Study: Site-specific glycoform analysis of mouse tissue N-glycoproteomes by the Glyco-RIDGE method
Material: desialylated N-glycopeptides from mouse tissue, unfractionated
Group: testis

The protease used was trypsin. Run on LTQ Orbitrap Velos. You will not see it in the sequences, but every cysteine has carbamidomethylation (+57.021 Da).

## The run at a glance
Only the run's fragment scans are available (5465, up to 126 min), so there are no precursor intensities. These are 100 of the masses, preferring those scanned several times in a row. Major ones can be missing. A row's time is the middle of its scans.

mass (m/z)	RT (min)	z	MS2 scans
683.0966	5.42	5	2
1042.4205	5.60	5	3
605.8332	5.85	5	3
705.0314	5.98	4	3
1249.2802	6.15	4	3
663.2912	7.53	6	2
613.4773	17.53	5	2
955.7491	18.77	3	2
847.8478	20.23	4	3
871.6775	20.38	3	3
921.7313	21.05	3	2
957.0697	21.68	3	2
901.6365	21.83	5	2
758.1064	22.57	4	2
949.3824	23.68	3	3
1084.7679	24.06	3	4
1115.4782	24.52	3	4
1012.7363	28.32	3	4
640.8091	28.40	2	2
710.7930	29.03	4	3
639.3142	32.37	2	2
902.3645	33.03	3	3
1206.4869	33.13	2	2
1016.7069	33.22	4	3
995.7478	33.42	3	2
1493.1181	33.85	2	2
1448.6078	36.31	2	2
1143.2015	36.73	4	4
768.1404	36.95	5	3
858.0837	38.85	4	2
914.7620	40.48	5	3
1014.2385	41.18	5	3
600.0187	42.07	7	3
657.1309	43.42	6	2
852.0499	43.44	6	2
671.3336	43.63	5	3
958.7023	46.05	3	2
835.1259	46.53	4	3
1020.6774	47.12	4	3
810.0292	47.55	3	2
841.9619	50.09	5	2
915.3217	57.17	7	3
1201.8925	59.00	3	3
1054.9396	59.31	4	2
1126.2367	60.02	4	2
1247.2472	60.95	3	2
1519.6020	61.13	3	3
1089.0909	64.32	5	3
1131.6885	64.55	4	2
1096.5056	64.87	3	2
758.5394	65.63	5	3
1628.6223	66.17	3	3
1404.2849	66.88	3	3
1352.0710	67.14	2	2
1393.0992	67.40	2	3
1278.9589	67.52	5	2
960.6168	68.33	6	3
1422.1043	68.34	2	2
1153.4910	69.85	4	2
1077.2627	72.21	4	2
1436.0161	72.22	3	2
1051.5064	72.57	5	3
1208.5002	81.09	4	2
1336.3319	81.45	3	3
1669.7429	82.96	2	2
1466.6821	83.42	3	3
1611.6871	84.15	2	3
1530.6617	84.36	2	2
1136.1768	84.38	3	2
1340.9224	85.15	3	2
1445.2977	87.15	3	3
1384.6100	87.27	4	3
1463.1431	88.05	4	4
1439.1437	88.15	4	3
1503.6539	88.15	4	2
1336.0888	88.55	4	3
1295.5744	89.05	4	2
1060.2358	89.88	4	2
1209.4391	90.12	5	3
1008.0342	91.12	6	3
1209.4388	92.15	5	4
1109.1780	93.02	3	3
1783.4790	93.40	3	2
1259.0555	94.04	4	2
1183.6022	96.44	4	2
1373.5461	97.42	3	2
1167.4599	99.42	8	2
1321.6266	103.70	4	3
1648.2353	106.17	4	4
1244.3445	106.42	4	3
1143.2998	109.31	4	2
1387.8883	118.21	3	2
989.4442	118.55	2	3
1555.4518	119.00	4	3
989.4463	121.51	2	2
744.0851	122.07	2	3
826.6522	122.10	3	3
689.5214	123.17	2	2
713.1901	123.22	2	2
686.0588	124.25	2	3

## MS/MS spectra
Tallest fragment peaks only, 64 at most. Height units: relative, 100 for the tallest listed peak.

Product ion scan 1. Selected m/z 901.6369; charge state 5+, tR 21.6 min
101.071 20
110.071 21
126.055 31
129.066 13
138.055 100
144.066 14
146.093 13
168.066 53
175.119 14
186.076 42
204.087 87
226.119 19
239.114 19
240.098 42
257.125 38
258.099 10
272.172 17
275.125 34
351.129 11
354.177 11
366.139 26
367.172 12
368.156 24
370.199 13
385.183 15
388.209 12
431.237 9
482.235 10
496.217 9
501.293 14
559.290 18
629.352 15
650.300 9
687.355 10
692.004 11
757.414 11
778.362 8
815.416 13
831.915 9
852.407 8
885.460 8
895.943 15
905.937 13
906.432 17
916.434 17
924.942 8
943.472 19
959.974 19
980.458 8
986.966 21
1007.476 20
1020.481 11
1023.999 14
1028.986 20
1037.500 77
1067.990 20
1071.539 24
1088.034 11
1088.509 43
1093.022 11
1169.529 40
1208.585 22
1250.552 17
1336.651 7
Best match: HHLLQQQQQQQHQQQQQQQPQQQQQQHQQQQQQQR (99%)
Source protein: TBC1 domain family member 5 (Tbc1d5, Q80XQ2)
Peak identities: 101.071 -> immonium Q, 110.071 -> immonium H, 175.119 -> y1, 275.125 -> b2, 354.177 -> int QQP, 370.199 -> b3-H2O, 385.183 -> int QQQ, 388.209 -> b3, 431.237 -> y3, 482.235 -> int QQQP, 501.293 -> b4, 559.290 -> y4, 629.352 -> b5, 687.355 -> y5, 692.004 -> y16 3+, 757.414 -> b6, 815.416 -> y6, 831.915 -> b13 2+, 852.407 -> y13-NH3 2+, 885.460 -> b7, 895.943 -> b14 2+, 916.434 -> y14-NH3 2+, 924.942 -> y14 2+, 943.472 -> y7, 959.974 -> b15 2+, 980.458 -> y15-NH3 2+, 1023.999 -> b16 2+, 1028.986 -> y16-NH3 2+, 1037.500 -> y16 2+, 1071.539 -> y8, 1088.034 -> b17 2+, 1093.022 -> y17-NH3 2+, 1208.585 -> y9, 1336.651 -> y10

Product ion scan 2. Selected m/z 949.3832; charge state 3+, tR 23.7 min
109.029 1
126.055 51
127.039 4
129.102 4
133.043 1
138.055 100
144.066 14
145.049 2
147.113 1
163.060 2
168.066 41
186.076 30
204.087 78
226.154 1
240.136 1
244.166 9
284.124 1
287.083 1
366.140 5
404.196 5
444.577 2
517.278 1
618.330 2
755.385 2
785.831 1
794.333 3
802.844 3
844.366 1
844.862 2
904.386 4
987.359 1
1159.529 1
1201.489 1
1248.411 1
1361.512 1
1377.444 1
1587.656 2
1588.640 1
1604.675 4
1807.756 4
Best match: GSCNTESNHTLCPK carrying about 1241 Da of N-glycan of unsettled composition (90%)
Source protein: Ly6/PLAUR domain containing 10 (Lypd10, Q810N3)
Peak identities: 129.102 -> y1-H2O, 133.043 -> immonium C(cam), 138.055 -> oxonium HexNAc fragment, 144.066 -> oxonium HexNAc fragment, 147.113 -> y1, 168.066 -> oxonium HexNAc-2H2O, 186.076 -> oxonium HexNAc-H2O, 204.087 -> oxonium HexNAc, 226.154 -> y2-H2O, 244.166 -> y2, 287.083 -> b3-H2O, 366.140 -> oxonium HexHexNAc, 404.196 -> y3, 517.278 -> y4, 618.330 -> y5, 755.385 -> y6, 802.844 -> Y0 2+, 904.386 -> Y1 2+, 987.359 -> b9, 1201.489 -> b11, 1361.512 -> b12, 1604.675 -> Y0, 1807.756 -> Y1

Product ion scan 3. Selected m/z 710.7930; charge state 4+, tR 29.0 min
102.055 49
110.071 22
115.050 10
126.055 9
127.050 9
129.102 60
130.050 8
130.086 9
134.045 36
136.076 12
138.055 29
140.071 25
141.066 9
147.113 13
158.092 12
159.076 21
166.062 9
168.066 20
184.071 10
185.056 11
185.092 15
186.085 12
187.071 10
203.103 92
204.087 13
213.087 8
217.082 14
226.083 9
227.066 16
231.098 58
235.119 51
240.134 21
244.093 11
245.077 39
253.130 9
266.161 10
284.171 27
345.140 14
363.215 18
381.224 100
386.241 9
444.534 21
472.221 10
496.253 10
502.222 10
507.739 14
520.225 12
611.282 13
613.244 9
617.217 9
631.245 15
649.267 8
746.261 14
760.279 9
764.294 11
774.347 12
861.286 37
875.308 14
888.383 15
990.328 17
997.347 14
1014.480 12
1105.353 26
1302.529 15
Best match: TENAGDQHGGGGGGGSGAAGGGGGENYDDPHK (90%)
Source protein: Heterogeneous nuclear ribonucleoprotein L (Hnrnpl, Q8R081)
Peak identities: 102.055 -> immonium E, 110.071 -> immonium H, 129.102 -> y1-H2O, 130.086 -> y1-NH3, 136.076 -> immonium Y, 147.113 -> y1, 203.103 -> a2, 213.087 -> b2-H2O, 231.098 -> b2, 244.093 -> int AGD, 266.161 -> y2-H2O, 284.171 -> y2, 345.140 -> b3, 363.215 -> y3-H2O, 381.224 -> y3, 496.253 -> y4, 611.282 -> y5, 774.347 -> y6, 888.383 -> y7, 1302.529 -> y13

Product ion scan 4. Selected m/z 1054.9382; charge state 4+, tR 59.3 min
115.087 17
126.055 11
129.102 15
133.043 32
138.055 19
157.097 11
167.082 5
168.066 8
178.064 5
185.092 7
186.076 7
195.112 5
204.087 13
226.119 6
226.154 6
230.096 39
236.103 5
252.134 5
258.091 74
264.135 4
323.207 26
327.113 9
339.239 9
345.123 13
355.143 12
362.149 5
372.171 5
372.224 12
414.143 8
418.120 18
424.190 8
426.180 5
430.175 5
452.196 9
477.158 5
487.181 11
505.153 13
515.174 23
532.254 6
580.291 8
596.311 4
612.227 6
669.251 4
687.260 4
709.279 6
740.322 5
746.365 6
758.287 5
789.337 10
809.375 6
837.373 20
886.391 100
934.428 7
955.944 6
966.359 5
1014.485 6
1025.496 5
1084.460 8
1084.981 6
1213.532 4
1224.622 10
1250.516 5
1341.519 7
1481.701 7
Best match: SPCCPPKPCPCPPPCPCPCPATCPCPLKPPCCPQK (90%)
Source protein: Sperm mitochondrial-associated cysteine-rich protein (Smcp, P15265)
Peak identities: 129.102 -> y1-H2O, 133.043 -> immonium C(cam), 157.097 -> a2, 167.082 -> b2-H2O, 185.092 -> b2, 323.207 -> int PPK, 327.113 -> b3-H2O, 339.239 -> int PLK, 345.123 -> b3, 355.143 -> int CPP, 372.224 -> y3, 418.120 -> int PCC, 426.180 -> int PCPA, 430.175 -> int CPAT, 452.196 -> int PCPP, 477.158 -> a4, 505.153 -> b4, 515.174 -> int PCCP, 532.254 -> y4, 580.291 -> int PPKPC, 612.227 -> int PCCPP, 687.260 -> int PCPATC, 709.279 -> int PCPCPP, 740.322 -> int PCCPPK, 789.337 -> y6, 886.391 -> y7, 955.944 -> y16 2+, 1014.485 -> y8, 1224.622 -> y10, 1341.519 -> b11, 1481.701 -> y12

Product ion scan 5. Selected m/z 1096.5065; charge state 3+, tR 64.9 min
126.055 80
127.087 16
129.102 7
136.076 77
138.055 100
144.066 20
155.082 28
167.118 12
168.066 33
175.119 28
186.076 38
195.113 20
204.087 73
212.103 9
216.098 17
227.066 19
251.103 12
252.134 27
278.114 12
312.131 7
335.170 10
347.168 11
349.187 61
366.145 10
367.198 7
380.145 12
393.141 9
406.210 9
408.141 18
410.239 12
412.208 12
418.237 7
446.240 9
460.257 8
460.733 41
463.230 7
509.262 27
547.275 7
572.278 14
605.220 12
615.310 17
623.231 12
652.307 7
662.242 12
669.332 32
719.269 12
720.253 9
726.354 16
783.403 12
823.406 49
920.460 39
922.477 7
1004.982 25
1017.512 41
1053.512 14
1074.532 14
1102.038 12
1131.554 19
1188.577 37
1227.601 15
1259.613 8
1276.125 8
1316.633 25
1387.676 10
Best match: [Acetyl]-SDYNTGGPPPGPPPPAGGGGGAAGAGGGPPPGPPGAGDR (99%)
Source protein: Far upstream element-binding protein 2 (Khsrp, Q3U0V1)
Peak identities: 127.087 -> int GP-CO, 136.076 -> immonium Y, 155.082 -> int GP, 167.118 -> int PP-CO, 175.119 -> y1, 195.113 -> int PP, 212.103 -> int GGP, 216.098 -> int NT, 227.066 -> b2-H2O, 252.134 -> int GPP, 278.114 -> int YN, 335.170 -> y7 2+, 347.168 -> y3, 349.187 -> int GPPP, 380.145 -> a3, 393.141 -> int DYN, 406.210 -> int PGPPG, 408.141 -> b3, 412.208 -> y9 2+, 446.240 -> int PPPGP, 460.257 -> int PPPPA, 460.733 -> y10 2+, 509.262 -> y11 2+, 572.278 -> y6, 605.220 -> b5-H2O, 623.231 -> b5, 652.307 -> y7-NH3, 662.242 -> b6-H2O, 669.332 -> y7, 719.269 -> b7-H2O, 720.253 -> b7-NH3, 726.354 -> y8, 823.406 -> y9, 920.460 -> y10, 1004.982 -> y26 2+, 1017.512 -> y11, 1053.512 -> y27 2+, 1074.532 -> y12, 1102.038 -> y28 2+, 1131.554 -> y13, 1188.577 -> y14, 1227.601 -> y31 2+, 1259.613 -> y15, 1276.125 -> y32 2+, 1316.633 -> y16, 1387.676 -> y17

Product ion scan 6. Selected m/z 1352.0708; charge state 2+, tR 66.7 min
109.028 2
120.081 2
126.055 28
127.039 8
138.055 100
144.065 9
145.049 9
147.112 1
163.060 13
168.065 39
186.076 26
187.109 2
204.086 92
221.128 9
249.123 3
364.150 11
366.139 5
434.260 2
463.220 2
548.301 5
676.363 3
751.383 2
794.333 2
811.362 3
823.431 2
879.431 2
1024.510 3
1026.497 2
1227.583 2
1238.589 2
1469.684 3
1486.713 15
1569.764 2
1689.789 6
Best match: TFDVSNFQN[Glycan:HexNAc2Hex5]SSIK (90%)
Source protein: Angiotensin-converting enzyme (Ace, P09470)
Peak identities: 120.081 -> immonium F, 138.055 -> oxonium HexNAc fragment, 144.065 -> oxonium HexNAc fragment, 147.112 -> y1, 168.065 -> oxonium HexNAc-2H2O, 186.076 -> oxonium HexNAc-H2O, 187.109 -> int VS, 204.086 -> oxonium HexNAc, 221.128 -> a2, 249.123 -> b2, 364.150 -> b3, 366.139 -> oxonium HexHexNAc, 434.260 -> y4, 463.220 -> b4, 548.301 -> y5, 676.363 -> y6, 794.333 -> b7-NH3, 811.362 -> b7, 823.431 -> y7, 1024.510 -> y9, 1238.589 -> y11, 1486.713 -> Y0, 1689.789 -> Y1

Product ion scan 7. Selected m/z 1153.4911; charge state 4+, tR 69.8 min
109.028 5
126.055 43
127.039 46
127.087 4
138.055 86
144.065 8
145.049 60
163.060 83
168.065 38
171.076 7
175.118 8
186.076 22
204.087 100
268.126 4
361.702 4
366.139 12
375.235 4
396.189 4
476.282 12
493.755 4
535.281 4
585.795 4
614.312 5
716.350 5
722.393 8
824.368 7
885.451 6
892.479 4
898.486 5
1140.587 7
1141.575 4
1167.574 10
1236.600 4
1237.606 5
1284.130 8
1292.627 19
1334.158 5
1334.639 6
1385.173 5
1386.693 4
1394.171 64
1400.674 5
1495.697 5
Best match: SLDRHLYTTTGGETDFTN[Glycan:HexNAc2Hex10]VTSLR (90%)
Source protein: Sortilin (Sort1, Q6PHU5)
Peak identities: 138.055 -> oxonium HexNAc fragment, 144.065 -> oxonium HexNAc fragment, 168.065 -> oxonium HexNAc-2H2O, 175.118 -> y1, 186.076 -> oxonium HexNAc-H2O, 204.087 -> oxonium HexNAc, 361.702 -> b6 2+, 366.139 -> oxonium HexHexNAc, 375.235 -> y3, 476.282 -> y4, 493.755 -> b8 2+, 535.281 -> b9-H2O 2+, 585.795 -> b10-H2O 2+, 614.312 -> b11-H2O 2+, 716.350 -> b13 2+, 722.393 -> b6, 824.368 -> b15 2+, 885.451 -> b7, 1292.627 -> Y0 2+, 1394.171 -> Y1 2+, 1495.697 -> Y2 2+

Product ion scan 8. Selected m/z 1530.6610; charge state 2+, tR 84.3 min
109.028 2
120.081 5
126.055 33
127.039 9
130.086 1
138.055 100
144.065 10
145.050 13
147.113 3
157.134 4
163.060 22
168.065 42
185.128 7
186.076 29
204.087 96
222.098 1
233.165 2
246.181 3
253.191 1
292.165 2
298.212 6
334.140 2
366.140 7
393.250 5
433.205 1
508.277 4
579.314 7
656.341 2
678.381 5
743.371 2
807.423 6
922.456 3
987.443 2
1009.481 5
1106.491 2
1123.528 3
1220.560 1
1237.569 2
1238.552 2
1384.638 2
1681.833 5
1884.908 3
Best match: ALLFN[Glycan:HexNAc2Hex6]NSDEVADFVK (90%)
Source protein: Protein disulfide-isomerase-like protein of the testis (Pdilt, Q9DAN1)
Peak identities: 120.081 -> immonium F, 130.086 -> y1-NH3, 138.055 -> oxonium HexNAc fragment, 144.065 -> oxonium HexNAc fragment, 147.113 -> y1, 157.134 -> a2, 168.065 -> oxonium HexNAc-2H2O, 185.128 -> b2, 186.076 -> oxonium HexNAc-H2O, 204.087 -> oxonium HexNAc, 246.181 -> y2, 298.212 -> b3, 334.140 -> int ADF, 366.140 -> oxonium HexHexNAc, 393.250 -> y3, 433.205 -> int VADF, 508.277 -> y4, 579.314 -> y5, 656.341 -> b6-NH3, 678.381 -> y6, 743.371 -> b7-NH3, 807.423 -> y7, 922.456 -> y8, 987.443 -> b9-NH3, 1009.481 -> y9, 1106.491 -> y10-NH3, 1123.528 -> y10, 1237.569 -> y11, 1384.638 -> y12, 1681.833 -> Y0, 1884.908 -> Y1

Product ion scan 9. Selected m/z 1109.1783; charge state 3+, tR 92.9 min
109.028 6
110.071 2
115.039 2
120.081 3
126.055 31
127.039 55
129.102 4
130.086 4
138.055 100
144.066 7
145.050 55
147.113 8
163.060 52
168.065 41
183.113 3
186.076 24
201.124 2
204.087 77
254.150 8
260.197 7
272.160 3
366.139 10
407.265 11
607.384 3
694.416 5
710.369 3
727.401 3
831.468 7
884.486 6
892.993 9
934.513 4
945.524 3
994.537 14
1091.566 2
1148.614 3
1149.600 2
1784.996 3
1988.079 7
Best match: LSALDNLLN[Glycan:HexNAc2Hex7]HSSIFLK (90%)
Source protein: Hypoxia up-regulated protein 1 (Hyou1, Q9JKR6)
Peak identities: 110.071 -> immonium H, 120.081 -> immonium F, 129.102 -> y1-H2O, 130.086 -> y1-NH3, 138.055 -> oxonium HexNAc fragment, 144.066 -> oxonium HexNAc fragment, 147.113 -> y1, 168.065 -> oxonium HexNAc-2H2O, 183.113 -> b2-H2O, 186.076 -> oxonium HexNAc-H2O, 201.124 -> b2, 204.087 -> oxonium HexNAc, 254.150 -> b3-H2O, 260.197 -> y2, 272.160 -> b3, 366.139 -> oxonium HexHexNAc, 407.265 -> y3, 607.384 -> y5, 694.416 -> y6, 710.369 -> b7-NH3, 727.401 -> b7, 831.468 -> y7, 892.993 -> Y0 2+, 945.524 -> y8, 994.537 -> Y1 2+, 1091.566 -> b10, 1784.996 -> Y0, 1988.079 -> Y1

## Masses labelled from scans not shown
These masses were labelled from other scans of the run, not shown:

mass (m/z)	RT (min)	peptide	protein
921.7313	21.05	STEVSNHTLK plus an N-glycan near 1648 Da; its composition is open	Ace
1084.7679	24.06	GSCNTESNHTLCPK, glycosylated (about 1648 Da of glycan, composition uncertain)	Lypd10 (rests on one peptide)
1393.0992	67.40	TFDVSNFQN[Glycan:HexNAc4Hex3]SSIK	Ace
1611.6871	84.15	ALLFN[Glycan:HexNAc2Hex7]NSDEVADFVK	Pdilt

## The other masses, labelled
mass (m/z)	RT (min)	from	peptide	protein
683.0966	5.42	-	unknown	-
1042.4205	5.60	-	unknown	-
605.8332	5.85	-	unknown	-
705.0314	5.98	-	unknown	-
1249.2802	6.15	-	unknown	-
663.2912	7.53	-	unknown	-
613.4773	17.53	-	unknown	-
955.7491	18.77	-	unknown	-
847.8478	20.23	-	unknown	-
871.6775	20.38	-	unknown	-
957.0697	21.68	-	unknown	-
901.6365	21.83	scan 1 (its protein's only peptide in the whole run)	HHLLQQQQQQQHQQQQQQQPQQQQQQHQQQQQQQR	Tbc1d5 (rests on one peptide)
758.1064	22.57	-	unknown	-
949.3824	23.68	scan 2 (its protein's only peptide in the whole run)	GSCNTESNHTLCPK carrying about 1241 Da of N-glycan of unsettled composition	Lypd10 (rests on one peptide)
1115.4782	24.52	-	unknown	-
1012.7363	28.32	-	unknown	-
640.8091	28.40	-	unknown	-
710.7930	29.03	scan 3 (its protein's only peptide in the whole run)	TENAGDQHGGGGGGGSGAAGGGGGENYDDPHK	Hnrnpl (rests on one peptide)
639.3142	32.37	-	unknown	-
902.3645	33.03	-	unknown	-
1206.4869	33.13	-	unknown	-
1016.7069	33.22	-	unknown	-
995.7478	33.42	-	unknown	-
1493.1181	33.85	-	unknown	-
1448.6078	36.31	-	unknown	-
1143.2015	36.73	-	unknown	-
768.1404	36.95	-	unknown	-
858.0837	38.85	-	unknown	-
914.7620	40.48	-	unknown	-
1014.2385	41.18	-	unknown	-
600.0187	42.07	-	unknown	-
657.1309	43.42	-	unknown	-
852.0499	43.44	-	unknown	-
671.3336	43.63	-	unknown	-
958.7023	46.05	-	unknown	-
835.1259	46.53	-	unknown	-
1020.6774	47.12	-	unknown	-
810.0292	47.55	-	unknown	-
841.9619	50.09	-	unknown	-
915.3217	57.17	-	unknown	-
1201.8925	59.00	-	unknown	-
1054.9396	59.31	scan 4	SPCCPPKPCPCPPPCPCPCPATCPCPLKPPCCPQK	Smcp
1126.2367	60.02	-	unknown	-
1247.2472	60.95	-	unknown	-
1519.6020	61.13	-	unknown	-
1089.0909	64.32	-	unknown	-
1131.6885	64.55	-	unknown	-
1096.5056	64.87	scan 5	[Acetyl]-SDYNTGGPPPGPPPPAGGGGGAAGAGGGPPPGPPGAGDR	Khsrp
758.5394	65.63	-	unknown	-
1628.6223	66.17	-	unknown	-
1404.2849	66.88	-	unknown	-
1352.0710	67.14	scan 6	TFDVSNFQN[Glycan:HexNAc2Hex5]SSIK	Ace
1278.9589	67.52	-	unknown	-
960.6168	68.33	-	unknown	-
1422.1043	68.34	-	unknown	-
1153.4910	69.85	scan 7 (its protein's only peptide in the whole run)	SLDRHLYTTTGGETDFTN[Glycan:HexNAc2Hex10]VTSLR	Sort1 (rests on one peptide)
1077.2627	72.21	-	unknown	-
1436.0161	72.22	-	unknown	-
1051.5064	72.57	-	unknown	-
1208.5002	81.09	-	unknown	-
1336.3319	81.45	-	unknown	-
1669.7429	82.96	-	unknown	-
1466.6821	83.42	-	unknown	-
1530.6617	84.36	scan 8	ALLFN[Glycan:HexNAc2Hex6]NSDEVADFVK	Pdilt
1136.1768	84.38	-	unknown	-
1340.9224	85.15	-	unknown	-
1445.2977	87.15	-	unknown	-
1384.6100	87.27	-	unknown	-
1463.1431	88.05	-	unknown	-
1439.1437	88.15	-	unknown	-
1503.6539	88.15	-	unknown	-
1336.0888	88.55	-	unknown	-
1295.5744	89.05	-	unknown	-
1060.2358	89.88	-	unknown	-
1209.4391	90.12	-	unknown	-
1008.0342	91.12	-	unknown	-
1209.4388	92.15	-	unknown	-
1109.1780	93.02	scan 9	LSALDNLLN[Glycan:HexNAc2Hex7]HSSIFLK	Hyou1
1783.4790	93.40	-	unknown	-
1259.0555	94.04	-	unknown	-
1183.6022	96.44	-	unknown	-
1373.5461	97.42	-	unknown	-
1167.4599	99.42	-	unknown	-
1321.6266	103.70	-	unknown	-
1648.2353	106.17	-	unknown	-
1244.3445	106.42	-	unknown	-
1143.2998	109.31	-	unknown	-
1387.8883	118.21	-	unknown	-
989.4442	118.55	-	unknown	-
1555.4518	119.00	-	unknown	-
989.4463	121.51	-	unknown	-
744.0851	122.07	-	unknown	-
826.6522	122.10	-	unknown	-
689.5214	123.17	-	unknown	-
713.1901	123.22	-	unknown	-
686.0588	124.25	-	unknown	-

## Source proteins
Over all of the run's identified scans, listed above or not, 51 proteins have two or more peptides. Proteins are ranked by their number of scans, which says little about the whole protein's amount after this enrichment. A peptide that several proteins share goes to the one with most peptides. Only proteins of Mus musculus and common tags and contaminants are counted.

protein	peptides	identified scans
Angiotensin-converting enzyme (Ace, P09470)	3	34
Hypoxia up-regulated protein 1 (Hyou1, Q9JKR6)	10	27
Dipeptidase 3 (Dpep3, Q9DA79)	7	20
Protein disulfide-isomerase-like protein of the testis (Pdilt, Q9DAN1)	2	20
Nuclear transition protein 2 (Tnp2, P11378)	8	19
Alpha-1-antitrypsin 1-1 (Serpina1a, P07758) (or a close relative)	3	15
Y-box-binding protein 2 (Ybx2, Q9Z2C8)	7	14
Collagen alpha-1(III) chain (Col3a1, P08121)	5	14
Large proline-rich protein BAG6 (Bag6, Q9Z1R2)	8	13
Alpha-N-acetylglucosaminidase (Naglu, O88325)	2	13
Collagen alpha-1(VI) chain (Col6a1, Q04857)	10	12
Zona pellucida sperm-binding protein 3 receptor (Zp3r, Q60736)	2	11
Heat shock 70 kDa protein 4 (Hspa4, Q61316)	7	10
Lipid scramblase CLPTM1L (Clptm1l, Q8BXA5)	2	10
Collagen alpha-5(VI) chain (Col6a5, A6H584)	5	8
Eukaryotic translation initiation factor 3 subunit B (Eif3b, Q8JZQ9)	5	8
Sperm mitochondrial-associated cysteine-rich protein (Smcp, P15265)	3	8
Collagen alpha-2(I) chain (Col1a2, Q01149)	5	7
Collagen alpha-2(VI) chain (Col6a2, Q02788)	3	6
Far upstream element-binding protein 2 (Khsrp, Q3U0V1)	3	6
Basement membrane-specific heparan sulfate proteoglycan core protein (Hspg2, E9PZ16)	3	6
Prolow-density lipoprotein receptor-related protein 1 (Lrp1, Q91ZX7)	2	6
Lumican (Lum, P51885)	2	6
Laminin subunit alpha-1 (Lama1, P19137)	2	5
Testis specific basic protein (Tsbp1, Q3V0M8)	2	5
Cathepsin D (Ctsd, P18242)	2	4
Disintegrin and metalloproteinase domain-containing protein 2 (Adam2, Q60718)	2	4
Ran-binding protein 3 (Ranbp3, Q9CT10)	2	4
Collagen alpha-1(I) chain (Col1a1, P11087)	3	3
Leucine rich repeat containing 37 (Lrrc37, A2A9H6)	3	3
Prenylcysteine oxidase 1 (Pcyox1, Q9CQF9)	2	3
Aspartyl/asparaginyl beta-hydroxylase (Asph, Q8BSY0)	2	3
Cartilage-associated protein (Crtap, Q9CYD3)	2	3
Lysosome-associated membrane glycoprotein 1 (Lamp1, P11438)	2	3
Endoplasmin (Hsp90b1, P08113)	2	3
Synaptophysin-like protein 1 (Sypl1, O09117)	2	3
Nicastrin (Ncstn, P57716)	2	3
A-kinase anchor protein 3 (Akap3, O88987)	2	3
Murinoglobulin-1 (Mug1, P28665)	2	3
Sperm acrosome membrane-associated protein 1 (Spaca1, Q9DA48)	2	3
Laminin subunit gamma-1 (Lamc1, P02468)	2	3
Biglycan (Bgn, P28653)	2	3
Palmitoyl-protein thioesterase 1 (Ppt1, O88531)	2	3
Neuroplastin (Nptn, P97300)	2	2
Ectonucleoside triphosphate diphosphohydrolase 2 (Entpd2, O55026)	2	2
Interleukin enhancer-binding factor 3 (Ilf3, Q9Z1X4)	2	2
Eukaryotic translation initiation factor 4 gamma 3 (Eif4g3, Q80XI3)	2	2
Testis-specific protein TSX (Tsx, P70675)	2	2
Tether containing UBX domain for GLUT4 (Aspscr1, Q8VBT9)	2	2
Keratin, type I cytoskeletal 9 (KRT9, P35527, Homo sapiens), a common contaminant	2	2
VCP nuclear cofactor family member 2 (Vcf2, E9PZH0)	2	2